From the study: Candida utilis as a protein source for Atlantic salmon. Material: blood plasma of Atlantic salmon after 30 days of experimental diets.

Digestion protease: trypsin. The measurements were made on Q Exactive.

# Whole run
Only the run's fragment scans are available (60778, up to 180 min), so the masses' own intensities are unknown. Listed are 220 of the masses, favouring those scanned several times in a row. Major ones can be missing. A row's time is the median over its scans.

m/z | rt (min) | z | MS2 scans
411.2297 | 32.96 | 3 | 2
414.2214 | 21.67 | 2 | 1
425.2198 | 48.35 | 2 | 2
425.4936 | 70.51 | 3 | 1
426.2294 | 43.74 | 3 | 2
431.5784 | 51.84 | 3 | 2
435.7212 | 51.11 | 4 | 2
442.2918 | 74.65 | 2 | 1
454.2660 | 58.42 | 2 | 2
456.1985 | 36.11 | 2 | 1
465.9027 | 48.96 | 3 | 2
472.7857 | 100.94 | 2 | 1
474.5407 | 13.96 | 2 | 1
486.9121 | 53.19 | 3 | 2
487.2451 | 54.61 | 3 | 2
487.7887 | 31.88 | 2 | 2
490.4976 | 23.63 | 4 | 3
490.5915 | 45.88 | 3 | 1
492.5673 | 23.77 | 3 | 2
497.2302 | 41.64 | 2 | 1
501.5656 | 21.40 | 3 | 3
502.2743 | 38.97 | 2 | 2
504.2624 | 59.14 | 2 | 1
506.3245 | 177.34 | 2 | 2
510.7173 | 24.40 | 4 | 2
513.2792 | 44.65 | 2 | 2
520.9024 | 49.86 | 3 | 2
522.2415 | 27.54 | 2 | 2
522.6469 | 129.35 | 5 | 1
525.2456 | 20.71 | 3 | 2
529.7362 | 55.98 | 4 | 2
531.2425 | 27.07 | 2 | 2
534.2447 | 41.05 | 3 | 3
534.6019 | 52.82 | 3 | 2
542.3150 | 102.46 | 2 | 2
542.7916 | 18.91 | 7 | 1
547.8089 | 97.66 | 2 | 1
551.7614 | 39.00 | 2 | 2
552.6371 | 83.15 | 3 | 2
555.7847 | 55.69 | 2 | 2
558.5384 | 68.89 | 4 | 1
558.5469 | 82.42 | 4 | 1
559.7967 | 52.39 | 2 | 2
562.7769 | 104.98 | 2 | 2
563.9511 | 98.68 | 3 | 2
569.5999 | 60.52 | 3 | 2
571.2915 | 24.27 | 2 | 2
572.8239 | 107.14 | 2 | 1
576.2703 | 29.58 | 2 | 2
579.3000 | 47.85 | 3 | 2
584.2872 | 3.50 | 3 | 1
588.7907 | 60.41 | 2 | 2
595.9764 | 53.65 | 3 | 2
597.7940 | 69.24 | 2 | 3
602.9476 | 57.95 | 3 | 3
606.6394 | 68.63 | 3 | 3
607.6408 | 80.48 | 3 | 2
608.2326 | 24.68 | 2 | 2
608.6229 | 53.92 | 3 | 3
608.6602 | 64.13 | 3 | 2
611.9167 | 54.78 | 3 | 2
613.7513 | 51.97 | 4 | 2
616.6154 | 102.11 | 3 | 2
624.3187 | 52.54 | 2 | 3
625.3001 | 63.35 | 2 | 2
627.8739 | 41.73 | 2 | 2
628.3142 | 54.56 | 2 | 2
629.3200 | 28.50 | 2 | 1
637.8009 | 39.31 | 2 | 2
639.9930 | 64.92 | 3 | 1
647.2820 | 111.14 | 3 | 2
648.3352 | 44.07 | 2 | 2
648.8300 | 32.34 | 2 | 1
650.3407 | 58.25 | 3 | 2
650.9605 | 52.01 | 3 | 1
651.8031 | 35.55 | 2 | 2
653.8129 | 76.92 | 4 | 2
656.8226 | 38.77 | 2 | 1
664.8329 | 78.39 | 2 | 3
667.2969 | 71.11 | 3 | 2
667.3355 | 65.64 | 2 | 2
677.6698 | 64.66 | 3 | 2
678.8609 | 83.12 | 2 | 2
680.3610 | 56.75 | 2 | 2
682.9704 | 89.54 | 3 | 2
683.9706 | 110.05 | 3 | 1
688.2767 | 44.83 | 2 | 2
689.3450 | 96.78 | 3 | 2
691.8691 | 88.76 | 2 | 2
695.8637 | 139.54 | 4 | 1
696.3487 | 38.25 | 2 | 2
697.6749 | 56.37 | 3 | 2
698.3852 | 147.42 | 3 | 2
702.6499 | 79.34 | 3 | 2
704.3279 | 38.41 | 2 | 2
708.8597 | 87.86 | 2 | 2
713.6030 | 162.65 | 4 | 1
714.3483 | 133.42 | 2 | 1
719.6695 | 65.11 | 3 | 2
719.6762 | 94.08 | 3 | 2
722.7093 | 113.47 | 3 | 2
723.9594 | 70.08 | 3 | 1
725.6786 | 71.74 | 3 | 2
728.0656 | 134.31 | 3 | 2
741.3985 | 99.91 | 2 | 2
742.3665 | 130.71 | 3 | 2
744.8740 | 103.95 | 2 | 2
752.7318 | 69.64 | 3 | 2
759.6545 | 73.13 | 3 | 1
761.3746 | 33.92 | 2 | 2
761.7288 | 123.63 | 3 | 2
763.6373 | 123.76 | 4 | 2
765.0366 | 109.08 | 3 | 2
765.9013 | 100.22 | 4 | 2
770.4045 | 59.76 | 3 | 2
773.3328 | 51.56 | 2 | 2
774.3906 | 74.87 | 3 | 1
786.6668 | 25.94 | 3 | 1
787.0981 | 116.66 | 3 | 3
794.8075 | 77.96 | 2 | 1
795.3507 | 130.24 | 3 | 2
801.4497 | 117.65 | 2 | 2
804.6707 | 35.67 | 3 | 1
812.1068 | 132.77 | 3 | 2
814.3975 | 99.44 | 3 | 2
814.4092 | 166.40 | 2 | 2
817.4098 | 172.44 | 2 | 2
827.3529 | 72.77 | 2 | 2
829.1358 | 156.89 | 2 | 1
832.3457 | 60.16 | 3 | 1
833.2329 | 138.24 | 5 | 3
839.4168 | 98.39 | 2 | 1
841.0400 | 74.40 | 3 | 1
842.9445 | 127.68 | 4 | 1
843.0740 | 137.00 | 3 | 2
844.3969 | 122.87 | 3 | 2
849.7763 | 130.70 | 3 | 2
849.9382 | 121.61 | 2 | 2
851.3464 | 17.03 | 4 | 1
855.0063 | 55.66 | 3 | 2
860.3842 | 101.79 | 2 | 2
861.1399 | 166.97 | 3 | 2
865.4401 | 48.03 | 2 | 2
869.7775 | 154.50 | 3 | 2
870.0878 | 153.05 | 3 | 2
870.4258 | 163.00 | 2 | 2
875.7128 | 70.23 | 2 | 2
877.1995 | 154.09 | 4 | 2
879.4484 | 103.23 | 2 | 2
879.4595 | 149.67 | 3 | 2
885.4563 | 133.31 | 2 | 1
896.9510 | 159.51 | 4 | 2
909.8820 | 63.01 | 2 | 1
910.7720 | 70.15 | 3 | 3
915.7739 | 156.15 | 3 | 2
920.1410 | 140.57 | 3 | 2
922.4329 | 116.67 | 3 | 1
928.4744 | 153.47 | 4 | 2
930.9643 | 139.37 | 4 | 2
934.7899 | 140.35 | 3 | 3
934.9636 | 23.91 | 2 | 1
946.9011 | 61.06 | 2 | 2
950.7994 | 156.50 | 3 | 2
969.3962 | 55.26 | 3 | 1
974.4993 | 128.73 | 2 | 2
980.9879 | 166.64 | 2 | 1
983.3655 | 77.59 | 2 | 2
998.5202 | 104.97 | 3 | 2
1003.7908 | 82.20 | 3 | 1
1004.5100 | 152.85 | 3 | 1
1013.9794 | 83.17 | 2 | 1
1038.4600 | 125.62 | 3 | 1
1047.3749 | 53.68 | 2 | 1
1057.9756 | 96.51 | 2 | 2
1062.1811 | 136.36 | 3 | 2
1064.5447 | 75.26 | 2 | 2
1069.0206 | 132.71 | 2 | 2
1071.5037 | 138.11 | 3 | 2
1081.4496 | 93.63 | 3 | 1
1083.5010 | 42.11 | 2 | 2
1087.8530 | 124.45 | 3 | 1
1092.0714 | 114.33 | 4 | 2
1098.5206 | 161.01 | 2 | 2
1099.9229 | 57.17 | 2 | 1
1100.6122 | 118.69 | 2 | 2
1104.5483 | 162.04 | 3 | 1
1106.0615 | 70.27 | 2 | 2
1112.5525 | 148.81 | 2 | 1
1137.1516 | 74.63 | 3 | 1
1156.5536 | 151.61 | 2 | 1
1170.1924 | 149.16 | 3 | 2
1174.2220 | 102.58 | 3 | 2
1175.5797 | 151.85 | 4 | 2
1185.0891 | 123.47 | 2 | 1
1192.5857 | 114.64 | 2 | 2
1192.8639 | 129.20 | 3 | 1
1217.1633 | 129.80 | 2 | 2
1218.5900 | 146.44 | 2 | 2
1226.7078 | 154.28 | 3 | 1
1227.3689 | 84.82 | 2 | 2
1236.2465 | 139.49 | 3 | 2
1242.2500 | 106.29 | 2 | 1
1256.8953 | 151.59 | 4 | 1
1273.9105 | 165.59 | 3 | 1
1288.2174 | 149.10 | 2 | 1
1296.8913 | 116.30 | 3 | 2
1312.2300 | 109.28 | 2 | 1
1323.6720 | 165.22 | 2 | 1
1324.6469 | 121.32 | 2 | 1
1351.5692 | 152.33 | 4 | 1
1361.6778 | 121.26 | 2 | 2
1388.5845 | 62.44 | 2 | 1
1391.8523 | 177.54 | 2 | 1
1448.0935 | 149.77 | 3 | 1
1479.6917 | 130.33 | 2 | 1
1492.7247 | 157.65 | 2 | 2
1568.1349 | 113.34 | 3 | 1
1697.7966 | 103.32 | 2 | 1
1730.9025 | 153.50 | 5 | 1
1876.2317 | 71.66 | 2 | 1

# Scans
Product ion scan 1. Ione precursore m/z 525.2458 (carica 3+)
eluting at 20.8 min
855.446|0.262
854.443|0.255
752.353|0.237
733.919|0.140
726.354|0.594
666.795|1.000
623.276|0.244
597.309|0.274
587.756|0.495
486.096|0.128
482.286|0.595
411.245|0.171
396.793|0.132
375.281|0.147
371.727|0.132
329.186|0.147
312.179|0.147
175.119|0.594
Peptide call: AGLSAC(cam)C(cam)KEDAVHR (confidence 99%)
Ion assignments:
855.446|0.262 [y7 13C]
854.443|0.255 [y7]
752.353|0.237 [unassigned]
733.919|0.140 [unassigned]
726.354|0.594 [y6]
666.795|1.000 [y11^2]
623.276|0.244 [y10^2]
597.309|0.274 [y5]
587.756|0.495 [y9^2]
486.096|0.128 [unassigned]
482.286|0.595 [y4]
411.245|0.171 [y3]
396.793|0.132 [unassigned]
375.281|0.147 [unassigned]
371.727|0.132 [unassigned]
329.186|0.147 [b4]
312.179|0.147 [y2]
175.119|0.594 [y1]

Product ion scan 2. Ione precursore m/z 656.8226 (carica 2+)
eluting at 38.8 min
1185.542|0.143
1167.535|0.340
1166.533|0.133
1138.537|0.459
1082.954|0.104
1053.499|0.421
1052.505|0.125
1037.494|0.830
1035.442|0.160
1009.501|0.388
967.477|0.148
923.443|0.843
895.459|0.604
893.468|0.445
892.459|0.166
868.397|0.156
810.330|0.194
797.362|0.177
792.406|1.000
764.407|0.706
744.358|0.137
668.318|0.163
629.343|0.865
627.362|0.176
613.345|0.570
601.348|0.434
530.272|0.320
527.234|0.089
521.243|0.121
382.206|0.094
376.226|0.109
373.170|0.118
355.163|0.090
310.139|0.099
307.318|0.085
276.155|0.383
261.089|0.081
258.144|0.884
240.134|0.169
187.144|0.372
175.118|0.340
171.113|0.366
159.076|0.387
Peptide call: IREMVYMNEK (confidence 99%)
Ion assignments:
1185.542|0.143 [unassigned]
1167.535|0.340 [unassigned]
1166.533|0.133 [b9]
1138.537|0.459 [a9]
1082.954|0.104 [unassigned]
1053.499|0.421 [unassigned]
1052.505|0.125 [unassigned]
1037.494|0.830 [b8]
1035.442|0.160 [unassigned]
1009.501|0.388 [a8]
967.477|0.148 [unassigned]
923.443|0.843 [b7]
895.459|0.604 [unassigned]
893.468|0.445 [unassigned]
892.459|0.166 [unassigned]
868.397|0.156 [unassigned]
810.330|0.194 [unassigned]
797.362|0.177 [unassigned]
792.406|1.000 [b6]
764.407|0.706 [a6]
744.358|0.137 [unassigned]
668.318|0.163 [unassigned]
629.343|0.865 [b5]
627.362|0.176 [unassigned]
613.345|0.570 [unassigned]
601.348|0.434 [a5]
530.272|0.320 [b4]
527.234|0.089 [unassigned]
521.243|0.121 [y4]
382.206|0.094 [b3-NH3]
376.226|0.109 [unassigned]
373.170|0.118 [y3-NH3]
355.163|0.090 [unassigned]
310.139|0.099 [unassigned]
307.318|0.085 [unassigned]
276.155|0.383 [y2]
261.089|0.081 [unassigned]
258.144|0.884 [y2-H2O]
240.134|0.169 [unassigned]
187.144|0.372 [unassigned]
175.118|0.340 [unassigned]
171.113|0.366 [unassigned]
159.076|0.387 [unassigned]

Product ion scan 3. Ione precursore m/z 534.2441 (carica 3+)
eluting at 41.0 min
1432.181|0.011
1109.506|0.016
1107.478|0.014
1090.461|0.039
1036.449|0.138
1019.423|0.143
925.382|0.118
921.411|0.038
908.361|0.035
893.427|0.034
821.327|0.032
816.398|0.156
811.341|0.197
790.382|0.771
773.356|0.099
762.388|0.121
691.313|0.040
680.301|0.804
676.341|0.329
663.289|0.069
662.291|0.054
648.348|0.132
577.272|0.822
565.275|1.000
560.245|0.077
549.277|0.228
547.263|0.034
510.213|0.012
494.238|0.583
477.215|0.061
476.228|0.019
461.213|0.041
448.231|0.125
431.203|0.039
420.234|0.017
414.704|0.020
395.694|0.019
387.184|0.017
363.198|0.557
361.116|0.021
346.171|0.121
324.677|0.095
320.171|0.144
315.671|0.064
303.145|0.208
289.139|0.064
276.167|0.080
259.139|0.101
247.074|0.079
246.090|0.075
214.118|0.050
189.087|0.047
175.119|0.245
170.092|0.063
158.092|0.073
Peptide call: YRQEVNMDAMSTR (confidence 99%)
Ion assignments:
1432.181|0.011 [unassigned]
1109.506|0.016 [unassigned]
1107.478|0.014 [b9]
1090.461|0.039 [b9-NH3]
1036.449|0.138 [b8]
1019.423|0.143 [b8-NH3]
925.382|0.118 [y8]
921.411|0.038 [unassigned]
908.361|0.035 [y8-NH3]
893.427|0.034 [unassigned]
821.327|0.032 [unassigned]
816.398|0.156 [unassigned]
811.341|0.197 [y7]
790.382|0.771 [b6]
773.356|0.099 [b6-NH3]
762.388|0.121 [a6]
691.313|0.040 [unassigned]
680.301|0.804 [y6]
676.341|0.329 [b5]
663.289|0.069 [b11^2]
662.291|0.054 [y6-H2O]
648.348|0.132 [a5]
577.272|0.822 [b4]
565.275|1.000 [y5]
560.245|0.077 [b4-NH3]
549.277|0.228 [a4]
547.263|0.034 [y5-H2O]
510.213|0.012 [b8-NH3^2]
494.238|0.583 [y4]
477.215|0.061 [y4-NH3]
476.228|0.019 [y4-H2O]
461.213|0.041 [b7^2]
448.231|0.125 [b3]
431.203|0.039 [b3-NH3]
420.234|0.017 [a3]
414.704|0.020 [unassigned]
395.694|0.019 [b6^2]
387.184|0.017 [b6-NH3^2]
363.198|0.557 [y3]
361.116|0.021 [int. NMD]
346.171|0.121 [y3-NH3]
324.677|0.095 [unassigned]
320.171|0.144 [b2]
315.671|0.064 [unassigned]
303.145|0.208 [b2-NH3]
289.139|0.064 [b4^2]
276.167|0.080 [y2]
259.139|0.101 [y2-NH3]
247.074|0.079 [int. MD]
246.090|0.075 [int. NM]
214.118|0.050 [int. VN]
189.087|0.047 [int. ST]
175.119|0.245 [y1]
170.092|0.063 [unassigned]
158.092|0.073 [y1-NH3]

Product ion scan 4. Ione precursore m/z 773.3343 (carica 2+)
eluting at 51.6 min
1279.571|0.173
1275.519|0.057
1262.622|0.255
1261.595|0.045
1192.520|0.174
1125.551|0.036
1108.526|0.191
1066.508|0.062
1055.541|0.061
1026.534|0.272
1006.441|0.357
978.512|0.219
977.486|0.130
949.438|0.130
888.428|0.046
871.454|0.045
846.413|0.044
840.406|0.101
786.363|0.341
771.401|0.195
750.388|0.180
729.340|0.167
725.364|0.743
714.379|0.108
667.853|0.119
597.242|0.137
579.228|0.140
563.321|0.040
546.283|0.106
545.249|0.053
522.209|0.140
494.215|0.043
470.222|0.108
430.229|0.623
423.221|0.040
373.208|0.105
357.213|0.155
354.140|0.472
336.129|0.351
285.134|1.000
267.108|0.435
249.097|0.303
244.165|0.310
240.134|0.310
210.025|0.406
Peptide call: (ac)-SHSWGYGPSDGPEK (confidence 99%)
Ion assignments:
1279.571|0.173 [y12]
1275.519|0.057 [unassigned]
1262.622|0.255 [unassigned]
1261.595|0.045 [unassigned]
1192.520|0.174 [y11]
1125.551|0.036 [unassigned]
1108.526|0.191 [unassigned]
1066.508|0.062 [unassigned]
1055.541|0.061 [unassigned]
1026.534|0.272 [unassigned]
1006.441|0.357 [y10]
978.512|0.219 [unassigned]
977.486|0.130 [unassigned]
949.438|0.130 [unassigned]
888.428|0.046 [unassigned]
871.454|0.045 [unassigned]
846.413|0.044 [unassigned]
840.406|0.101 [unassigned]
786.363|0.341 [y8]
771.401|0.195 [unassigned]
750.388|0.180 [unassigned]
729.340|0.167 [y7]
725.364|0.743 [unassigned]
714.379|0.108 [unassigned]
667.853|0.119 [unassigned]
597.242|0.137 [b5]
579.228|0.140 [b5-H2O]
563.321|0.040 [unassigned]
546.283|0.106 [unassigned]
545.249|0.053 [y5]
522.209|0.140 [b4-H2O]
494.215|0.043 [unassigned]
470.222|0.108 [unassigned]
430.229|0.623 [y4]
423.221|0.040 [unassigned]
373.208|0.105 [y3]
357.213|0.155 [unassigned]
354.140|0.472 [b3]
336.129|0.351 [b3-H2O]
285.134|1.000 [unassigned]
267.108|0.435 [b2]
249.097|0.303 [b2-H2O]
244.165|0.310 [unassigned]
240.134|0.310 [unassigned]
210.025|0.406 [unassigned]

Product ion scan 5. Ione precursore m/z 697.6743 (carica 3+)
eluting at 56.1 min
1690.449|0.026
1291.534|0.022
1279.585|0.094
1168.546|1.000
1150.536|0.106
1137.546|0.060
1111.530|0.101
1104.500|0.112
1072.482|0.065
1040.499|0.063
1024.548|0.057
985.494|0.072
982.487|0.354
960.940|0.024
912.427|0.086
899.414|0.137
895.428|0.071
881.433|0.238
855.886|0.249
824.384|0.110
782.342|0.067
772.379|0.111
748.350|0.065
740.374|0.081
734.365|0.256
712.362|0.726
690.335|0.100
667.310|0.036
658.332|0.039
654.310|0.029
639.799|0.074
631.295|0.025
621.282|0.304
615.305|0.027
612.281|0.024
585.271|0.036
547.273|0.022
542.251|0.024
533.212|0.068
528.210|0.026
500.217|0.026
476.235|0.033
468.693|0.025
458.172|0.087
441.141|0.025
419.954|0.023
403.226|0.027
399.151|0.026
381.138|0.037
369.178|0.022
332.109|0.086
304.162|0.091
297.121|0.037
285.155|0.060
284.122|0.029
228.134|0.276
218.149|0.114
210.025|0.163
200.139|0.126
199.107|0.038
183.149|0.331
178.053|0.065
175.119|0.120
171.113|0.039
Peptide call: VAPLSEDFKGQM(ox)GPAAEEAK (confidence 90%)
Ion assignments:
1690.449|0.026 [unassigned]
1291.534|0.022 [unassigned]
1279.585|0.094 [unassigned]
1168.546|1.000 [unassigned]
1150.536|0.106 [unassigned]
1137.546|0.060 [unassigned]
1111.530|0.101 [unassigned]
1104.500|0.112 [y11]
1072.482|0.065 [unassigned]
1040.499|0.063 [y11-CH4SO]
1024.548|0.057 [unassigned]
985.494|0.072 [unassigned]
982.487|0.354 [unassigned]
960.940|0.024 [unassigned]
912.427|0.086 [y17^2]
899.414|0.137 [unassigned]
895.428|0.071 [unassigned]
881.433|0.238 [unassigned]
855.886|0.249 [y16^2]
824.384|0.110 [unassigned]
782.342|0.067 [unassigned]
772.379|0.111 [y8]
748.350|0.065 [unassigned]
740.374|0.081 [unassigned]
734.365|0.256 [unassigned]
712.362|0.726 [unassigned]
690.335|0.100 [y13^2]
667.310|0.036 [unassigned]
658.332|0.039 [y13-CH4SO^2]
654.310|0.029 [unassigned]
639.799|0.074 [unassigned]
631.295|0.025 [unassigned]
621.282|0.304 [unassigned]
615.305|0.027 [unassigned]
612.281|0.024 [unassigned]
585.271|0.036 [unassigned]
547.273|0.022 [y5]
542.251|0.024 [unassigned]
533.212|0.068 [unassigned]
528.210|0.026 [unassigned]
500.217|0.026 [unassigned]
476.235|0.033 [y4]
468.693|0.025 [unassigned]
458.172|0.087 [unassigned]
441.141|0.025 [unassigned]
419.954|0.023 [unassigned]
403.226|0.027 [unassigned]
399.151|0.026 [unassigned]
381.138|0.037 [unassigned]
369.178|0.022 [int. PAAE]
332.109|0.086 [int. SED]
304.162|0.091 [unassigned]
297.121|0.037 [unassigned]
285.155|0.060 [unassigned]
284.122|0.029 [unassigned]
228.134|0.276 [unassigned]
218.149|0.114 [y2]
210.025|0.163 [unassigned]
200.139|0.126 [y2-H2O]
199.107|0.038 [unassigned]
183.149|0.331 [unassigned]
178.053|0.065 [unassigned]
175.119|0.120 [unassigned]
171.113|0.039 [b2]

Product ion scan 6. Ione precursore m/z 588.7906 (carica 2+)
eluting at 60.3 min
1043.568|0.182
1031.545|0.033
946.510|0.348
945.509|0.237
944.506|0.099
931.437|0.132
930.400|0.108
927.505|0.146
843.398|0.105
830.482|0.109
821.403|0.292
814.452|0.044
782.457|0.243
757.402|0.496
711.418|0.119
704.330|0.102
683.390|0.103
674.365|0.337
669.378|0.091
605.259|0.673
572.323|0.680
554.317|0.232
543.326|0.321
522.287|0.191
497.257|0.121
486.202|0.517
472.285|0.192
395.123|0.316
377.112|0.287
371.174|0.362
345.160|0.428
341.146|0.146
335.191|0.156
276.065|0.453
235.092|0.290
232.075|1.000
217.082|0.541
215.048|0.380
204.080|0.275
Peptide call: AC(cam)IKVPLC(cam)DT (confidence 99%)
Ion assignments:
1043.568|0.182 [unassigned]
1031.545|0.033 [unassigned]
946.510|0.348 [unassigned]
945.509|0.237 [y8]
944.506|0.099 [unassigned]
931.437|0.132 [unassigned]
930.400|0.108 [unassigned]
927.505|0.146 [y8-H2O]
843.398|0.105 [unassigned]
830.482|0.109 [unassigned]
821.403|0.292 [unassigned]
814.452|0.044 [unassigned]
782.457|0.243 [b7]
757.402|0.496 [unassigned]
711.418|0.119 [unassigned]
704.330|0.102 [y6]
683.390|0.103 [unassigned]
674.365|0.337 [unassigned]
669.378|0.091 [b6]
605.259|0.673 [y5]
572.323|0.680 [b5]
554.317|0.232 [b5-H2O]
543.326|0.321 [unassigned]
522.287|0.191 [unassigned]
497.257|0.121 [unassigned]
486.202|0.517 [int. PLC(cam)D]
472.285|0.192 [unassigned]
395.123|0.316 [y3]
377.112|0.287 [y3-H2O]
371.174|0.362 [int. PLC(cam)]
345.160|0.428 [b3]
341.146|0.146 [unassigned]
335.191|0.156 [b6^2]
276.065|0.453 [int. C(cam)D]
235.092|0.290 [y2]
232.075|1.000 [b2]
217.082|0.541 [y2-H2O]
215.048|0.380 [unassigned]
204.080|0.275 [a2]

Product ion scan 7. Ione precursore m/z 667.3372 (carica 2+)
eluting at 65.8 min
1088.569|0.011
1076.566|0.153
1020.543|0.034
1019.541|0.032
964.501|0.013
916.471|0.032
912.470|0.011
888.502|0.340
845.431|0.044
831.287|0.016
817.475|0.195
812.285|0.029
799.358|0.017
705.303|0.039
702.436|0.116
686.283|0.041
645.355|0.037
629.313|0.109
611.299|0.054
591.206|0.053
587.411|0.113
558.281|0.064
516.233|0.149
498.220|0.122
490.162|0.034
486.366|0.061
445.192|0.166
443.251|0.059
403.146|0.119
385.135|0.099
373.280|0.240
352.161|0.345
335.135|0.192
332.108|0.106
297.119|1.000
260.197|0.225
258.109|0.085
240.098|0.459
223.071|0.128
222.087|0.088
Peptide call: EQGMADDTIIIK (confidence 99%)
Ion assignments:
1088.569|0.011 [unassigned]
1076.566|0.153 [y10]
1020.543|0.034 [y9 13C]
1019.541|0.032 [y9]
964.501|0.013 [unassigned]
916.471|0.032 [unassigned]
912.470|0.011 [unassigned]
888.502|0.340 [y8]
845.431|0.044 [unassigned]
831.287|0.016 [b8-NH3]
817.475|0.195 [y7]
812.285|0.029 [unassigned]
799.358|0.017 [unassigned]
705.303|0.039 [unassigned]
702.436|0.116 [y6]
686.283|0.041 [unassigned]
645.355|0.037 [unassigned]
629.313|0.109 [unassigned]
611.299|0.054 [unassigned]
591.206|0.053 [unassigned]
587.411|0.113 [y5]
558.281|0.064 [unassigned]
516.233|0.149 [unassigned]
498.220|0.122 [unassigned]
490.162|0.034 [unassigned]
486.366|0.061 [y4]
445.192|0.166 [int. DDTI]
443.251|0.059 [int. DTII]
403.146|0.119 [int. ADDT]
385.135|0.099 [unassigned]
373.280|0.240 [y3]
352.161|0.345 [unassigned]
335.135|0.192 [unassigned]
332.108|0.106 [int. DDT]
297.119|1.000 [b3-H2O]
260.197|0.225 [y2]
258.109|0.085 [b2]
240.098|0.459 [b2-H2O]
223.071|0.128 [unassigned]
222.087|0.088 [unassigned]

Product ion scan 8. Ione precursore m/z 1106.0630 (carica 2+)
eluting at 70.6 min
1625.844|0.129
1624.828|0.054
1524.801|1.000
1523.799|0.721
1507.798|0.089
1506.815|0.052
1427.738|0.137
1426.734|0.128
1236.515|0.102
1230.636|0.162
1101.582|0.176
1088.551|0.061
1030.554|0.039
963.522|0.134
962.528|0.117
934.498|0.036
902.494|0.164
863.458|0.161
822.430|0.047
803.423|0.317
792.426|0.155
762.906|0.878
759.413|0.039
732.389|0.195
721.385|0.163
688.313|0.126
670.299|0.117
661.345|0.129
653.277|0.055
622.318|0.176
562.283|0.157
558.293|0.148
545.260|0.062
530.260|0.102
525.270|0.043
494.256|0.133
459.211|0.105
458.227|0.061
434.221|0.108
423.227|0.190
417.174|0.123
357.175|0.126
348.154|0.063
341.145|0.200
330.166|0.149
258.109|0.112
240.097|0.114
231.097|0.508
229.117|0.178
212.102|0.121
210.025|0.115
Peptide call: TEVEQTPPVEAQVAAVQEGTK (confidence 99%)
Ion assignments:
1625.844|0.129 [unassigned]
1624.828|0.054 [y16]
1524.801|1.000 [y15 13C]
1523.799|0.721 [y15]
1507.798|0.089 [unassigned]
1506.815|0.052 [unassigned]
1427.738|0.137 [y14 13C]
1426.734|0.128 [y14]
1236.515|0.102 [unassigned]
1230.636|0.162 [y12]
1101.582|0.176 [y11]
1088.551|0.061 [unassigned]
1030.554|0.039 [y10]
963.522|0.134 [unassigned]
962.528|0.117 [unassigned]
934.498|0.036 [unassigned]
902.494|0.164 [y9]
863.458|0.161 [unassigned]
822.430|0.047 [unassigned]
803.423|0.317 [y8]
792.426|0.155 [unassigned]
762.906|0.878 [unassigned]
759.413|0.039 [unassigned]
732.389|0.195 [y7]
721.385|0.163 [unassigned]
688.313|0.126 [b6]
670.299|0.117 [b6-H2O]
661.345|0.129 [y6]
653.277|0.055 [unassigned]
622.318|0.176 [int. PPVEAQ]
562.283|0.157 [y5]
558.293|0.148 [unassigned]
545.260|0.062 [y5-NH3]
530.260|0.102 [unassigned]
525.270|0.043 [unassigned]
494.256|0.133 [int. PPVEA]
459.211|0.105 [b4]
458.227|0.061 [int. VEQT]
434.221|0.108 [y4]
423.227|0.190 [unassigned]
417.174|0.123 [unassigned]
357.175|0.126 [int. VEQ]
348.154|0.063 [unassigned]
341.145|0.200 [unassigned]
330.166|0.149 [b3]
258.109|0.112 [unassigned]
240.097|0.114 [unassigned]
231.097|0.508 [b2]
229.117|0.178 [unassigned]
212.102|0.121 [unassigned]
210.025|0.115 [unassigned]

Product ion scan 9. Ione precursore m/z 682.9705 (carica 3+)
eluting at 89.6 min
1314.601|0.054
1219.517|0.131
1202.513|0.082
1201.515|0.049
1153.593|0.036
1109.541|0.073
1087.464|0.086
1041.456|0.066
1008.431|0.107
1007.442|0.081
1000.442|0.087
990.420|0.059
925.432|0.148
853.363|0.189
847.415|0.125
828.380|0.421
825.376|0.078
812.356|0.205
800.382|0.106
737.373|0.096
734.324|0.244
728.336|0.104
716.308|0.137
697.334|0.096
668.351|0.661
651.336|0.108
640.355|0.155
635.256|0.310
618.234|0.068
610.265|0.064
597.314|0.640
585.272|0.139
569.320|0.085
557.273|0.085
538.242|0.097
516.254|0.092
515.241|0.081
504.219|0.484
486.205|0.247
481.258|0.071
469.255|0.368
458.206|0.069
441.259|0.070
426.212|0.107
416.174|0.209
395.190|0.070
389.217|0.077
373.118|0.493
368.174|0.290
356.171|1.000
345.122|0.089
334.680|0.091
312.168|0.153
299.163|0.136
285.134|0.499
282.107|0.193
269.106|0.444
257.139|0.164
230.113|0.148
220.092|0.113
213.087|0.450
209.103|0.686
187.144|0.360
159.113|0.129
Peptide call: AHFLQAC(cam)PDC(cam)LVMHFSN (confidence 99%)
Ion assignments:
1314.601|0.054 [unassigned]
1219.517|0.131 [y10]
1202.513|0.082 [unassigned]
1201.515|0.049 [y10-H2O]
1153.593|0.036 [unassigned]
1109.541|0.073 [unassigned]
1087.464|0.086 [unassigned]
1041.456|0.066 [unassigned]
1008.431|0.107 [unassigned]
1007.442|0.081 [y8]
1000.442|0.087 [unassigned]
990.420|0.059 [y8-NH3]
925.432|0.148 [b8]
853.363|0.189 [unassigned]
847.415|0.125 [y7]
828.380|0.421 [b7]
825.376|0.078 [unassigned]
812.356|0.205 [unassigned]
800.382|0.106 [a7]
737.373|0.096 [unassigned]
734.324|0.244 [y6]
728.336|0.104 [unassigned]
716.308|0.137 [int. PDC(cam)LVM]
697.334|0.096 [unassigned]
668.351|0.661 [b6]
651.336|0.108 [unassigned]
640.355|0.155 [a6]
635.256|0.310 [y5]
618.234|0.068 [y5-NH3]
610.265|0.064 [y10^2]
597.314|0.640 [b5]
585.272|0.139 [int. PDC(cam)LV]
569.320|0.085 [a5]
557.273|0.085 [unassigned]
538.242|0.097 [unassigned]
516.254|0.092 [unassigned]
515.241|0.081 [int. VMHF]
504.219|0.484 [y4]
486.205|0.247 [y4-H2O]
481.258|0.071 [int. LVMH]
469.255|0.368 [b4]
458.206|0.069 [unassigned]
441.259|0.070 [a4]
426.212|0.107 [unassigned]
416.174|0.209 [int. MHF]
395.190|0.070 [unassigned]
389.217|0.077 [int. FLQ]
373.118|0.493 [int. C(cam)PD]
368.174|0.290 [int. VMH]
356.171|1.000 [b3]
345.122|0.089 [unassigned]
334.680|0.091 [b6^2]
312.168|0.153 [unassigned]
299.163|0.136 [b5^2]
285.134|0.499 [int. HF]
282.107|0.193 [unassigned]
269.106|0.444 [int. MH]
257.139|0.164 [int. HF-CO]
230.113|0.148 [unassigned]
220.092|0.113 [y2]
213.087|0.450 [int. PD]
209.103|0.686 [b2]
187.144|0.360 [unassigned]
159.113|0.129 [unassigned]

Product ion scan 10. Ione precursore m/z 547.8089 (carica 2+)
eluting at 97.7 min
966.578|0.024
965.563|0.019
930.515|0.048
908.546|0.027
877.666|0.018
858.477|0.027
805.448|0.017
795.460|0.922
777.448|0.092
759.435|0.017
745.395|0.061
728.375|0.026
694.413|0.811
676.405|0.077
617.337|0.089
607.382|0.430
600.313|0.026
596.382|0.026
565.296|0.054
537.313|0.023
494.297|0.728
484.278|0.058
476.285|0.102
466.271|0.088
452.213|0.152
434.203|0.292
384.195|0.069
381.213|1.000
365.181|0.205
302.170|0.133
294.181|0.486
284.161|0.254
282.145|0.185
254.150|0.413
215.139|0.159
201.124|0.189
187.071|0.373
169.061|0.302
Peptide call: EGITSILSFK (confidence 99%)
Ion assignments:
966.578|0.024 [unassigned]
965.563|0.019 [y9]
930.515|0.048 [unassigned]
908.546|0.027 [y8]
877.666|0.018 [unassigned]
858.477|0.027 [unassigned]
805.448|0.017 [unassigned]
795.460|0.922 [y7]
777.448|0.092 [y7-H2O]
759.435|0.017 [unassigned]
745.395|0.061 [unassigned]
728.375|0.026 [unassigned]
694.413|0.811 [y6]
676.405|0.077 [y6-H2O]
617.337|0.089 [unassigned]
607.382|0.430 [y5]
600.313|0.026 [unassigned]
596.382|0.026 [unassigned]
565.296|0.054 [unassigned]
537.313|0.023 [unassigned]
494.297|0.728 [y4]
484.278|0.058 [unassigned]
476.285|0.102 [y4-H2O]
466.271|0.088 [unassigned]
452.213|0.152 [unassigned]
434.203|0.292 [unassigned]
384.195|0.069 [unassigned]
381.213|1.000 [y3]
365.181|0.205 [unassigned]
302.170|0.133 [int. ITS]
294.181|0.486 [y2]
284.161|0.254 [int. ITS-H2O]
282.145|0.185 [b3-H2O]
254.150|0.413 [unassigned]
215.139|0.159 [int. IT]
201.124|0.189 [int. SI]
187.071|0.373 [b2]
169.061|0.302 [b2-H2O]

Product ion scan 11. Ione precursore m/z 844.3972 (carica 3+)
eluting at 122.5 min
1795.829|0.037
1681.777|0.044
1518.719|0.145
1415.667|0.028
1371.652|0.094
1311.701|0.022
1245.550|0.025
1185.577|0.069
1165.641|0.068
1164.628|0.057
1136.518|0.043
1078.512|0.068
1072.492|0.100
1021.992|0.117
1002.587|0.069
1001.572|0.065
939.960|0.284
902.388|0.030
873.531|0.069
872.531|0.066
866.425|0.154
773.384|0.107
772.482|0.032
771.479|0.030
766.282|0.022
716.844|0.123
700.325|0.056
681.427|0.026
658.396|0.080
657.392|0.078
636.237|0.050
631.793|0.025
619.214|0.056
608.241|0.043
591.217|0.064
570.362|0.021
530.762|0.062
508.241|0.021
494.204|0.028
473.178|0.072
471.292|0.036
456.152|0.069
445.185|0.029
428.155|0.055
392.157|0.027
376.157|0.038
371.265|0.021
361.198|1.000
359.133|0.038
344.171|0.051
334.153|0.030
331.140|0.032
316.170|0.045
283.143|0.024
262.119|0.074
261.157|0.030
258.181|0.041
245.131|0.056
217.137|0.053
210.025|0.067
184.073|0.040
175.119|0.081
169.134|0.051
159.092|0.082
Peptide call: GGFNNYFWIGLSDRELEGDWR (confidence 99%)
Ion assignments:
1795.829|0.037 [unassigned]
1681.777|0.044 [unassigned]
1518.719|0.145 [unassigned]
1415.667|0.028 [y12-NH3]
1371.652|0.094 [unassigned]
1311.701|0.022 [unassigned]
1245.550|0.025 [y10-NH3]
1185.577|0.069 [unassigned]
1165.641|0.068 [unassigned]
1164.628|0.057 [unassigned]
1136.518|0.043 [unassigned]
1078.512|0.068 [y17^2]
1072.492|0.100 [unassigned]
1021.992|0.117 [unassigned]
1002.587|0.069 [unassigned]
1001.572|0.065 [unassigned]
939.960|0.284 [y15^2]
902.388|0.030 [unassigned]
873.531|0.069 [unassigned]
872.531|0.066 [unassigned]
866.425|0.154 [y14^2]
773.384|0.107 [y13^2]
772.482|0.032 [unassigned]
771.479|0.030 [unassigned]
766.282|0.022 [unassigned]
716.844|0.123 [y12^2]
700.325|0.056 [unassigned]
681.427|0.026 [unassigned]
658.396|0.080 [unassigned]
657.392|0.078 [unassigned]
636.237|0.050 [b6-NH3]
631.793|0.025 [y10^2]
619.214|0.056 [unassigned]
608.241|0.043 [unassigned]
591.217|0.064 [unassigned]
570.362|0.021 [unassigned]
530.762|0.062 [y8^2]
508.241|0.021 [unassigned]
494.204|0.028 [unassigned]
473.178|0.072 [b5-NH3]
471.292|0.036 [unassigned]
456.152|0.069 [unassigned]
445.185|0.029 [unassigned]
428.155|0.055 [unassigned]
392.157|0.027 [int. NNY]
376.157|0.038 [b4]
371.265|0.021 [unassigned]
361.198|1.000 [y2]
359.133|0.038 [b4-NH3]
344.171|0.051 [y2-NH3]
334.153|0.030 [int. FW]
331.140|0.032 [unassigned]
316.170|0.045 [unassigned]
283.143|0.024 [unassigned]
262.119|0.074 [b3]
261.157|0.030 [unassigned]
258.181|0.041 [unassigned]
245.131|0.056 [unassigned]
217.137|0.053 [unassigned]
210.025|0.067 [unassigned]
184.073|0.040 [unassigned]
175.119|0.081 [y1]
169.134|0.051 [unassigned]
159.092|0.082 [Imm-W]

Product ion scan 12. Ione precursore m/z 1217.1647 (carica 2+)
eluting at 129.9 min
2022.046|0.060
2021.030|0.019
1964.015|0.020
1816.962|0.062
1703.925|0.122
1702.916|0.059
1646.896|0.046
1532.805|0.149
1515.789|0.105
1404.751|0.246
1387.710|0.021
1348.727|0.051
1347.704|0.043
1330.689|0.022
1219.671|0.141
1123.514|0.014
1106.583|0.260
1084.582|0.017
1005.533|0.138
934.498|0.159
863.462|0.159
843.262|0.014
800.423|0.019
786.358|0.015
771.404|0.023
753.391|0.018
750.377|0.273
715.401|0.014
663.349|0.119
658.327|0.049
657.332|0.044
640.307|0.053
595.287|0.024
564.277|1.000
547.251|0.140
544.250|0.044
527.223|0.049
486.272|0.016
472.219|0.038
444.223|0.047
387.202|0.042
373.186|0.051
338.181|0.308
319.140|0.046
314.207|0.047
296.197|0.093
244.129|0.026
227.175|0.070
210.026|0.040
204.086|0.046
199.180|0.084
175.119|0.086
Peptide call: LISVGFNGLQGQITAALSVPEYR (confidence 99%)
Ion assignments:
2022.046|0.060 [unassigned]
2021.030|0.019 [y19]
1964.015|0.020 [y18]
1816.962|0.062 [y17]
1703.925|0.122 [unassigned]
1702.916|0.059 [y16]
1646.896|0.046 [unassigned]
1532.805|0.149 [y14]
1515.789|0.105 [y14-NH3]
1404.751|0.246 [y13]
1387.710|0.021 [y13-NH3]
1348.727|0.051 [unassigned]
1347.704|0.043 [unassigned]
1330.689|0.022 [y12-NH3]
1219.671|0.141 [y11]
1123.514|0.014 [unassigned]
1106.583|0.260 [y10]
1084.582|0.017 [unassigned]
1005.533|0.138 [y9]
934.498|0.159 [y8]
863.462|0.159 [y7]
843.262|0.014 [unassigned]
800.423|0.019 [unassigned]
786.358|0.015 [unassigned]
771.404|0.023 [b8-NH3]
753.391|0.018 [unassigned]
750.377|0.273 [y6]
715.401|0.014 [unassigned]
663.349|0.119 [y5]
658.327|0.049 [unassigned]
657.332|0.044 [unassigned]
640.307|0.053 [unassigned]
595.287|0.024 [unassigned]
564.277|1.000 [y4]
547.251|0.140 [y4-NH3]
544.250|0.044 [unassigned]
527.223|0.049 [unassigned]
486.272|0.016 [unassigned]
472.219|0.038 [unassigned]
444.223|0.047 [unassigned]
387.202|0.042 [unassigned]
373.186|0.051 [unassigned]
338.181|0.308 [y2]
319.140|0.046 [int. GFN]
314.207|0.047 [b3]
296.197|0.093 [b3-H2O]
244.129|0.026 [int. SVG]
227.175|0.070 [b2]
210.026|0.040 [unassigned]
204.086|0.046 [unassigned]
199.180|0.084 [a2]
175.119|0.086 [y1]

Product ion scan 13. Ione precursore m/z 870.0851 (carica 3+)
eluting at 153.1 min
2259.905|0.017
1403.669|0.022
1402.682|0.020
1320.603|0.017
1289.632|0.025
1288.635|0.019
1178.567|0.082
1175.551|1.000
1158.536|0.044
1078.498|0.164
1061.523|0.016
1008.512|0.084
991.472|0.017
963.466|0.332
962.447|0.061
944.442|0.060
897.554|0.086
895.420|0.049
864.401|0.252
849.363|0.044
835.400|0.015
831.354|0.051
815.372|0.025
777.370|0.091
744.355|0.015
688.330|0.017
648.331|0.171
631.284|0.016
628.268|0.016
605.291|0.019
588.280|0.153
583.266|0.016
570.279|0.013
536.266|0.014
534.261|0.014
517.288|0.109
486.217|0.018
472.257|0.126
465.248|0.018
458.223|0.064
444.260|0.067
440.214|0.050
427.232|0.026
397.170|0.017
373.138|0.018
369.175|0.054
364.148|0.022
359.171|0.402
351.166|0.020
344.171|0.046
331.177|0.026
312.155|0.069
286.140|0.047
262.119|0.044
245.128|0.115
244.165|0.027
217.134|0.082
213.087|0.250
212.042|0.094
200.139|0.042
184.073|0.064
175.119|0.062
Peptide call: AEDGIFTDIPFNIPDVSEMGVWR (confidence 99%)
Ion assignments:
2259.905|0.017 [unassigned]
1403.669|0.022 [unassigned]
1402.682|0.020 [y12]
1320.603|0.017 [b12]
1289.632|0.025 [y11 13C]
1288.635|0.019 [y11]
1178.567|0.082 [unassigned]
1175.551|1.000 [y10]
1158.536|0.044 [y10-NH3]
1078.498|0.164 [y9]
1061.523|0.016 [unassigned]
1008.512|0.084 [unassigned]
991.472|0.017 [unassigned]
963.466|0.332 [y8]
962.447|0.061 [b9]
944.442|0.060 [b9-H2O]
897.554|0.086 [unassigned]
895.420|0.049 [unassigned]
864.401|0.252 [y7]
849.363|0.044 [b8]
835.400|0.015 [unassigned]
831.354|0.051 [b8-H2O]
815.372|0.025 [unassigned]
777.370|0.091 [y6]
744.355|0.015 [unassigned]
688.330|0.017 [unassigned]
648.331|0.171 [y5]
631.284|0.016 [unassigned]
628.268|0.016 [unassigned]
605.291|0.019 [unassigned]
588.280|0.153 [y10^2]
583.266|0.016 [unassigned]
570.279|0.013 [unassigned]
536.266|0.014 [unassigned]
534.261|0.014 [unassigned]
517.288|0.109 [y4]
486.217|0.018 [b5]
472.257|0.126 [int. IPFN]
465.248|0.018 [unassigned]
458.223|0.064 [a5]
444.260|0.067 [unassigned]
440.214|0.050 [int. NIPD]
427.232|0.026 [unassigned]
397.170|0.017 [unassigned]
373.138|0.018 [b4]
369.175|0.054 [unassigned]
364.148|0.022 [int. FTD]
359.171|0.402 [int. PFN]
351.166|0.020 [unassigned]
344.171|0.046 [y2-NH3]
331.177|0.026 [unassigned]
312.155|0.069 [int. PDV]
286.140|0.047 [int. DGI]
262.119|0.044 [int. FN]
245.128|0.115 [int. PF]
244.165|0.027 [unassigned]
217.134|0.082 [int. PF-CO]
213.087|0.250 [int. PD]
212.042|0.094 [unassigned]
200.139|0.042 [unassigned]
184.073|0.064 [unassigned]
175.119|0.062 [y1]

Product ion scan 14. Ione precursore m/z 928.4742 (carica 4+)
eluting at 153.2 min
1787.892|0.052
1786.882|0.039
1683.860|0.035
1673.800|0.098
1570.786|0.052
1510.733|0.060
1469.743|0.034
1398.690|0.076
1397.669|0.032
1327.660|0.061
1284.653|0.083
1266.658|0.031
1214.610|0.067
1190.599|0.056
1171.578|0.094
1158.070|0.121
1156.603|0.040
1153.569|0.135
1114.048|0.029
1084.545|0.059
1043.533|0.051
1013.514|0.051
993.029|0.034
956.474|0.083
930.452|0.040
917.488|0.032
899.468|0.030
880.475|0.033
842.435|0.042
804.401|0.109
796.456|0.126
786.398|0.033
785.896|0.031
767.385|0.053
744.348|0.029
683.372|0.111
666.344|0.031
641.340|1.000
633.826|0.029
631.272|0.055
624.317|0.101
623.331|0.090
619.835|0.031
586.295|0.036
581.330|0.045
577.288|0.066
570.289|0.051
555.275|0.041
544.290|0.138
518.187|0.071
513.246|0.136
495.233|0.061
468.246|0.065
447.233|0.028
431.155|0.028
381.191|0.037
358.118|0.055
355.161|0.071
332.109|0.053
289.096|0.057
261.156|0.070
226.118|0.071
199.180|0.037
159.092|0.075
Peptide call: KSPQELLC(cam)GASLISDEWILTAAHC(cam)ILYPPWNK (confidence 99%)
Ion assignments:
1787.892|0.052 [unassigned]
1786.882|0.039 [unassigned]
1683.860|0.035 [y14]
1673.800|0.098 [unassigned]
1570.786|0.052 [y13]
1510.733|0.060 [unassigned]
1469.743|0.034 [y12]
1398.690|0.076 [y11]
1397.669|0.032 [unassigned]
1327.660|0.061 [y10]
1284.653|0.083 [b12]
1266.658|0.031 [b12-H2O]
1214.610|0.067 [unassigned]
1190.599|0.056 [y9]
1171.578|0.094 [b11]
1158.070|0.121 [unassigned]
1156.603|0.040 [unassigned]
1153.569|0.135 [b11-H2O]
1114.048|0.029 [y18^2]
1084.545|0.059 [b10]
1043.533|0.051 [unassigned]
1013.514|0.051 [b9]
993.029|0.034 [unassigned]
956.474|0.083 [b8]
930.452|0.040 [unassigned]
917.488|0.032 [y7]
899.468|0.030 [unassigned]
880.475|0.033 [unassigned]
842.435|0.042 [y14^2]
804.401|0.109 [y6]
796.456|0.126 [b7]
786.398|0.033 [y13^2 13C]
785.896|0.031 [y13^2]
767.385|0.053 [unassigned]
744.348|0.029 [unassigned]
683.372|0.111 [b6]
666.344|0.031 [b6-NH3]
641.340|1.000 [y5]
633.826|0.029 [b12-H2O^2]
631.272|0.055 [unassigned]
624.317|0.101 [y5-NH3]
623.331|0.090 [unassigned]
619.835|0.031 [unassigned]
586.295|0.036 [b11^2]
581.330|0.045 [int. PQELL]
577.288|0.066 [b11-H2O^2]
570.289|0.051 [b5]
555.275|0.041 [unassigned]
544.290|0.138 [y4]
518.187|0.071 [int. SDEW]
513.246|0.136 [unassigned]
495.233|0.061 [int. PPWN]
468.246|0.065 [int. PQEL]
447.233|0.028 [y3]
431.155|0.028 [int. DEW]
381.191|0.037 [int. PPW]
358.118|0.055 [unassigned]
355.161|0.071 [int. PQE]
332.109|0.053 [int. SDE]
289.096|0.057 [int. C(cam)GA]
261.156|0.070 [y2]
226.118|0.071 [int. PQ]
199.180|0.037 [unassigned]
159.092|0.075 [Imm-W]

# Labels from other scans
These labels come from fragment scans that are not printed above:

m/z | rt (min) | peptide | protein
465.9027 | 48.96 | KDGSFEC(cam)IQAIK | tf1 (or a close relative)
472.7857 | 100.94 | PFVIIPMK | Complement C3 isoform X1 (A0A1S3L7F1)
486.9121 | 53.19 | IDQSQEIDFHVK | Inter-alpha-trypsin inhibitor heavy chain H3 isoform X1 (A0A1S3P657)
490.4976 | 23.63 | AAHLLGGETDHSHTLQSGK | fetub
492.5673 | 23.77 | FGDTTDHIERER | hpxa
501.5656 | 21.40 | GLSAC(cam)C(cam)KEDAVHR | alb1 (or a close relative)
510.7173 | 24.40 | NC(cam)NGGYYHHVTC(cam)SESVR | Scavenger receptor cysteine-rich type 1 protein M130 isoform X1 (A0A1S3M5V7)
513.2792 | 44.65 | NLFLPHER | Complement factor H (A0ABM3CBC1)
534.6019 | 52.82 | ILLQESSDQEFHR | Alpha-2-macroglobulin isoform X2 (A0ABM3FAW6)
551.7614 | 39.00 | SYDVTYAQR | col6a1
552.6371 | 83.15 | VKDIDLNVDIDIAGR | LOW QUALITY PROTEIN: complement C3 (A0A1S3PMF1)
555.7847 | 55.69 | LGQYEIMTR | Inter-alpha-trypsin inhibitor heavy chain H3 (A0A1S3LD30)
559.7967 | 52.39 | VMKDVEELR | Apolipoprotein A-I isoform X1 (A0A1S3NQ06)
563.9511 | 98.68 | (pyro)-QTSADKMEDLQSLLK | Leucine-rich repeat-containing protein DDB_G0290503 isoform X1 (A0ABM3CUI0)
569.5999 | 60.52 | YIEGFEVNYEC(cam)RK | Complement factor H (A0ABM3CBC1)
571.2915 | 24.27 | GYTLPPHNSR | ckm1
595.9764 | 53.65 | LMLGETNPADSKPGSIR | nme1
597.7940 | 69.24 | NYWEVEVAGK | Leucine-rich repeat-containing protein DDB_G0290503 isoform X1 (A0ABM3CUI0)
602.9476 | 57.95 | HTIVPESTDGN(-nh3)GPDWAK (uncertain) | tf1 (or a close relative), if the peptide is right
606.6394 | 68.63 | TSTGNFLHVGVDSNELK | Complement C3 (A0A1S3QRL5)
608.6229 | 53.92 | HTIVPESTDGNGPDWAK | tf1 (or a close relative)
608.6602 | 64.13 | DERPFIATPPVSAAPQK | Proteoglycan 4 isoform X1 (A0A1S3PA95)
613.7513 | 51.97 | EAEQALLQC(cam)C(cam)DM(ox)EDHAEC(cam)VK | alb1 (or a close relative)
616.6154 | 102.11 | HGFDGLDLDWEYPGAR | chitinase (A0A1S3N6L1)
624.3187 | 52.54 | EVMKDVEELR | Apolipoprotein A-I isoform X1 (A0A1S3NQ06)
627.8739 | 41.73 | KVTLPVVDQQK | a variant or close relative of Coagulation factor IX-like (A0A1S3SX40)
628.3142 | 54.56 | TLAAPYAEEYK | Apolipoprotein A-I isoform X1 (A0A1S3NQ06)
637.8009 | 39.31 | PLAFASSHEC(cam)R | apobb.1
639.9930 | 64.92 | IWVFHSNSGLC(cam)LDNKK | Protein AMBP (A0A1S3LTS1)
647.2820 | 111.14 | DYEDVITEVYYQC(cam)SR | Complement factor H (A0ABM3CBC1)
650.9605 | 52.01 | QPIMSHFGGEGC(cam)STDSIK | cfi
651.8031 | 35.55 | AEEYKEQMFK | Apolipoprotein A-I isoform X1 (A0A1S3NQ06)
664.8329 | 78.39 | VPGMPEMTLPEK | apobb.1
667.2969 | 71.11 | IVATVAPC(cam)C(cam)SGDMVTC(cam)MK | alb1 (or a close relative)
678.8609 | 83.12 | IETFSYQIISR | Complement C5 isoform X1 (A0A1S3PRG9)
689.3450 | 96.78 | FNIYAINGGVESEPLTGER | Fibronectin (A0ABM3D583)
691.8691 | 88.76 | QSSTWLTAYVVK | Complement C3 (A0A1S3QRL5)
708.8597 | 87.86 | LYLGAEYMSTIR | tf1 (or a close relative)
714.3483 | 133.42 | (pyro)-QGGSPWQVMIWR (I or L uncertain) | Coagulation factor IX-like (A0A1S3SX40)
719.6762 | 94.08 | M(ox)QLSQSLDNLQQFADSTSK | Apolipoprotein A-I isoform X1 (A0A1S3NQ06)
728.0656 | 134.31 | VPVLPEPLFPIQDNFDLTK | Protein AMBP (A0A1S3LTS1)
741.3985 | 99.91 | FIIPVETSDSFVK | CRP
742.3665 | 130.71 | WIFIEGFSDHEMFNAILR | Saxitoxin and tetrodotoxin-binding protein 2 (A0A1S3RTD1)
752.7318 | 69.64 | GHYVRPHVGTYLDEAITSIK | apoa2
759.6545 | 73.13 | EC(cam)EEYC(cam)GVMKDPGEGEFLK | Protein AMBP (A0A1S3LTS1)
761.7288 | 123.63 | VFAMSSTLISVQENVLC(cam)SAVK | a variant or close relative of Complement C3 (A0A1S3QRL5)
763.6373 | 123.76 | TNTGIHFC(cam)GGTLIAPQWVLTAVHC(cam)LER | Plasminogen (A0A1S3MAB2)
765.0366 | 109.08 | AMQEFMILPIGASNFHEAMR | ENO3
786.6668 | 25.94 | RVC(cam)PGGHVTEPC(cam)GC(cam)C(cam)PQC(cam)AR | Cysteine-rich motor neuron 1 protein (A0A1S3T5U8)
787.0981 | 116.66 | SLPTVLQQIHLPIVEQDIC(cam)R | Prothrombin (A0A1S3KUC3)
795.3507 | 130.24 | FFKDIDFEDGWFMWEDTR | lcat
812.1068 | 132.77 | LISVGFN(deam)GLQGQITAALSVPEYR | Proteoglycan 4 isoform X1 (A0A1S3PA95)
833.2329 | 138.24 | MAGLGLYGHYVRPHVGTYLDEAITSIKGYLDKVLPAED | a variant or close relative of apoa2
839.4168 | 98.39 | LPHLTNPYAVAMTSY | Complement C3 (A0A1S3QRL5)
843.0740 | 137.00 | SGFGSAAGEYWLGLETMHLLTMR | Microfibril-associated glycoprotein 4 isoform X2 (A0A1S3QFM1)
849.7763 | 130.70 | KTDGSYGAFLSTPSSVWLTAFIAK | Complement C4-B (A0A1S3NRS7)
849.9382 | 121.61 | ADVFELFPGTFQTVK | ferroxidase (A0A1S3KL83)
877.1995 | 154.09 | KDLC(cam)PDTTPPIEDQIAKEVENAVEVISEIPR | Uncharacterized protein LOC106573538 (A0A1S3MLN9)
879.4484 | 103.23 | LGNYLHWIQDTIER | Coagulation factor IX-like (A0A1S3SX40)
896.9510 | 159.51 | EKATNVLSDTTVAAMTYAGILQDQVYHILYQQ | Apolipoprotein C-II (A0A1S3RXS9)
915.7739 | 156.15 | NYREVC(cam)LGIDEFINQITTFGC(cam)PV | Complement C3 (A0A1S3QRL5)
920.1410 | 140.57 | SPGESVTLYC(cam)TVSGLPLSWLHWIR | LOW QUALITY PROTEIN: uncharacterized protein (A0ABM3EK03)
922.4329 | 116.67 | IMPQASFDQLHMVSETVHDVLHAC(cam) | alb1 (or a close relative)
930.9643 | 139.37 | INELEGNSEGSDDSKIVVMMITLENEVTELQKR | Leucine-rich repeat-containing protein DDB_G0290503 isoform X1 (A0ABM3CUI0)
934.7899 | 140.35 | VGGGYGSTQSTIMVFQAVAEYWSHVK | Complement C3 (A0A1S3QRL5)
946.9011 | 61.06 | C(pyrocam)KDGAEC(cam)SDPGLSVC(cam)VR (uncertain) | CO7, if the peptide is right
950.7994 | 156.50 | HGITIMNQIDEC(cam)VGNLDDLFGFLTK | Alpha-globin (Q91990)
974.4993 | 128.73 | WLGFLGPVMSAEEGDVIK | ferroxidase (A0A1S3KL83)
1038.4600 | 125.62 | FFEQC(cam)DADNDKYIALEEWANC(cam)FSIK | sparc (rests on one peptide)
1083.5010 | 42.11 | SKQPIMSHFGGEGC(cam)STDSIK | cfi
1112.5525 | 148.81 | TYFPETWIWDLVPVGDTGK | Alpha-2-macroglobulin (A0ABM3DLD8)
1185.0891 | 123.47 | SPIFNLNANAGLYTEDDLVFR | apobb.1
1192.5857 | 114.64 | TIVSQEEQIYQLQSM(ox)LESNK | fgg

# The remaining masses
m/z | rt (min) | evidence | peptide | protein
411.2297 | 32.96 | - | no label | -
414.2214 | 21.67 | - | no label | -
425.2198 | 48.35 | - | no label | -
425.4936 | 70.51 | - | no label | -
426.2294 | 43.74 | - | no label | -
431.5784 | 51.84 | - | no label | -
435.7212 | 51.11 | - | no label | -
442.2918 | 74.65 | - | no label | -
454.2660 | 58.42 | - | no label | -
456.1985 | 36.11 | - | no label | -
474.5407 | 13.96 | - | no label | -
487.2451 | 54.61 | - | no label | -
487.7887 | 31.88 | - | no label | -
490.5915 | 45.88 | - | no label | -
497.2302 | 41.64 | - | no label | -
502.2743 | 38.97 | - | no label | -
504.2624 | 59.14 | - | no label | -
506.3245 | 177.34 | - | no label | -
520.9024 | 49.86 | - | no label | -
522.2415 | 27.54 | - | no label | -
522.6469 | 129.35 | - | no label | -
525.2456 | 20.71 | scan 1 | AGLSAC(cam)C(cam)KEDAVHR | alb1 (or a close relative)
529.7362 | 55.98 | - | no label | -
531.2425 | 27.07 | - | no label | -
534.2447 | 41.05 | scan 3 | YRQEVNMDAMSTR | Complement C3 (A0A1S3QRL5)
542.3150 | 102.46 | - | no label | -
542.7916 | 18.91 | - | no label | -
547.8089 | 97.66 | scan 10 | EGITSILSFK | Complement C5 isoform X1 (A0A1S3PRG9)
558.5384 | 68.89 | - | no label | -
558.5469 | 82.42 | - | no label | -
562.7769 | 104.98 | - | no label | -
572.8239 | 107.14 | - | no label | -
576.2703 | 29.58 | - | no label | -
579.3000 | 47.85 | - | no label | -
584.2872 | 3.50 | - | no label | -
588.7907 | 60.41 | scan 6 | AC(cam)IKVPLC(cam)DT | Properdin (A0A1S3LII4)
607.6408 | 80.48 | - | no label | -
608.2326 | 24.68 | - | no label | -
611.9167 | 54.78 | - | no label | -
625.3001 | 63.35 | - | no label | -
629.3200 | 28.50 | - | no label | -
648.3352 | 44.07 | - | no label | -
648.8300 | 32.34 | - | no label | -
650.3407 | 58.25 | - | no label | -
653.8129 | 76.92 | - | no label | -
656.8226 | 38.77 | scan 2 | IREMVYMNEK | C3/C5 convertase (A0A1S3RH23)
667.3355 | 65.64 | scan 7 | EQGMADDTIIIK | Protein AMBP (A0A1S3LTS1)
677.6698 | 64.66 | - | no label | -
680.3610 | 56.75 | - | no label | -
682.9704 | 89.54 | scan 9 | AHFLQAC(cam)PDC(cam)LVMHFSN | Saxitoxin and tetrodotoxin-binding protein 1 (A0A1S3SU51)
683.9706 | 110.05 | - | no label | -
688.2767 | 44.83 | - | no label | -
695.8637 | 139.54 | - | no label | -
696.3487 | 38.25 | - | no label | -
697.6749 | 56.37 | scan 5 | VAPLSEDFKGQM(ox)GPAAEEAK | Apolipoprotein A-I isoform X1 (A0A1S3NQ06)
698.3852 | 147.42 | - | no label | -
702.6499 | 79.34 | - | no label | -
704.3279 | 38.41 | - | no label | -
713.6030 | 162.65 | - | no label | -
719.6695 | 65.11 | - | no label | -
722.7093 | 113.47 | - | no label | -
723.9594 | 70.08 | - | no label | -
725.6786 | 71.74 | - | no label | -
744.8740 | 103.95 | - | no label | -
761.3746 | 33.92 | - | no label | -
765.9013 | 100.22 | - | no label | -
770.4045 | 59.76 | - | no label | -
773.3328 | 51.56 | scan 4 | (ac)-SHSWGYGPSDGPEK | CAHZ
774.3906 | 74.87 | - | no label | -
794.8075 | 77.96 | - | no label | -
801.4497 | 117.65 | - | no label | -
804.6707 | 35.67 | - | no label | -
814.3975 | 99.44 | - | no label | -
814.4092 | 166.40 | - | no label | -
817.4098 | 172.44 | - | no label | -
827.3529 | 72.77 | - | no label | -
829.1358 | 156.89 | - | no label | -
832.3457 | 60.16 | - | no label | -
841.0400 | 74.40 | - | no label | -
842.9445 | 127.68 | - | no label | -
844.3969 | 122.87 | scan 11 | GGFNNYFWIGLSDRELEGDWR | C type lectin receptor B isoform X1 (A0ABM3ERE1)
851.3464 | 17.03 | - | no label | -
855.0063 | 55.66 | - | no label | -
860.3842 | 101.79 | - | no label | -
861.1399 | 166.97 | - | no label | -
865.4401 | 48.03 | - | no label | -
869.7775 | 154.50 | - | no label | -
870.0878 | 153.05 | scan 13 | AEDGIFTDIPFNIPDVSEMGVWR | Complement C4 (A0ABM3EVL7)
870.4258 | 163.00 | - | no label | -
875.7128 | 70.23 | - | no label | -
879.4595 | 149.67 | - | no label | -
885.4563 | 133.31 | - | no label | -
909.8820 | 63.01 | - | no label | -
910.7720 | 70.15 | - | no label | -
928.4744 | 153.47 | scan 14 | KSPQELLC(cam)GASLISDEWILTAAHC(cam)ILYPPWNK | Prothrombin (A0A1S3KUC3)
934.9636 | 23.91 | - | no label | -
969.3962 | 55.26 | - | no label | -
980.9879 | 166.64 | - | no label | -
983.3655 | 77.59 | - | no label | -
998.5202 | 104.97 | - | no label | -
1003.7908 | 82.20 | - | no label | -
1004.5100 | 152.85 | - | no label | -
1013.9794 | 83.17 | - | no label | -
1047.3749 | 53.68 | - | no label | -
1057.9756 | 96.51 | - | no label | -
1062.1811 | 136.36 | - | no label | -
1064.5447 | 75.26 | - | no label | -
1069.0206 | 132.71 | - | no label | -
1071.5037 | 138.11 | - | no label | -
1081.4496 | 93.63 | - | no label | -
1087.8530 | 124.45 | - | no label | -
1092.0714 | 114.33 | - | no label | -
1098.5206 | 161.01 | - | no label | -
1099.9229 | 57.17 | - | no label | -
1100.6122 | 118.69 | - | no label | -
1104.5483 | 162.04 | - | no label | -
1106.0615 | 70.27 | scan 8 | TEVEQTPPVEAQVAAVQEGTK | Ladderlectin (A0ABM3EDF1)
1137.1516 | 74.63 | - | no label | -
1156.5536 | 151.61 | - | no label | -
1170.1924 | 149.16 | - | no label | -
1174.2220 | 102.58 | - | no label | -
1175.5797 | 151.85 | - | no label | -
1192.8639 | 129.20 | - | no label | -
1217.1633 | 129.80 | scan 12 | LISVGFNGLQGQITAALSVPEYR | Proteoglycan 4 isoform X1 (A0A1S3PA95)
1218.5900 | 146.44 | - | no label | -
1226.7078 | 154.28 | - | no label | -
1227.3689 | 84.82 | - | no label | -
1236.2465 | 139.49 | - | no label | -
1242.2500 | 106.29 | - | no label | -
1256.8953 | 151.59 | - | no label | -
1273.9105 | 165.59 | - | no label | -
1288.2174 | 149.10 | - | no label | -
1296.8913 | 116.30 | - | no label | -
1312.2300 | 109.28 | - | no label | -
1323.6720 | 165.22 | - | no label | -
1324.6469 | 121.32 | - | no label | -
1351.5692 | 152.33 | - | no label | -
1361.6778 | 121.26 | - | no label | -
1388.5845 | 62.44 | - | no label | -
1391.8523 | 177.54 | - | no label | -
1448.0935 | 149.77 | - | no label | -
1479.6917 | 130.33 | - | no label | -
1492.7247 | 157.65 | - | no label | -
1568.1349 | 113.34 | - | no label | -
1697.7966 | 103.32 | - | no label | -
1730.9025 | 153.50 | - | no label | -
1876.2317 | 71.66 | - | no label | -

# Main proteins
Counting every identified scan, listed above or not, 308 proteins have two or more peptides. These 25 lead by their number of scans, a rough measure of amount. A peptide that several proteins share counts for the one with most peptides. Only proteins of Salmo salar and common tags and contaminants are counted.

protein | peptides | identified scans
Complement C3 (LOC106595495, A0A1S3QRL5) | 250 | 676
Apolipoprotein A-I isoform X1 (LOC100136573, A0A1S3NQ06) | 79 | 549
Albumin 1 (alb1, P21848) | 119 | 492
Serotransferrin-1 (tf1, P80426) | 133 | 422
Apolipoprotein B-100 isoform X1 (apobb.1, A0A1S3M8X5) | 206 | 368
Apolipoprotein A-I (APOA1, B5XBH3) | 48 | 313
Leucine-rich repeat-containing protein DDB_G0290503 isoform X1 (LOC106569441, A0ABM3CUI0) | 115 | 273
Apolipoprotein A-II (apoa2, A0A1S3N7Q2) | 49 | 223
Apolipoprotein B-100 (LOC106571178, A0A1S3M854) | 138 | 203
Apolipoprotein B-100 (apoba, A0A1S3SQ44) | 154 | 196
Alpha-2-macroglobulin isoform X2 (LOC106612536, A0ABM3FAW6) | 104 | 183
Complement C5 isoform X1 (c5, A0A1S3PRG9) | 96 | 176
Fibrinogen alpha chain (LOC106578169, A0A1S3N9Y0) | 42 | 157
Alpha-1-antitrypsin homolog (LOC106608112, A0A1S3SAE4) | 63 | 154
Complement C3 isoform X1 (LOC106564830, A0A1S3L7F1) | 91 | 145
Hemopexin (hpxa, A0A1S3PQV6) | 41 | 134
Fibrinogen gamma chain (fgg, A0A1S3RF10) | 38 | 130
Fibronectin (LOC106593628, A0ABM3D583) | 87 | 122
Complement C4 (LOC106573398, A0ABM3EVL7) | 73 | 115
Alpha-2-macroglobulin (LOC106580921, A0A1S3NRT6) | 62 | 109
Fibrinogen beta chain (LOC106578170, A0A1S3NAJ7) | 43 | 107
Venom factor isoform X1 (LOC106592053, A0ABM3DZ83) | 74 | 100
Complement factor H (LOC106595673, A0ABM3CBC1) | 60 | 100
Beta-enolase (ENO3, B5DGQ7) | 38 | 99
Fetuin B (fetub, A0A1S3KK24) | 36 | 99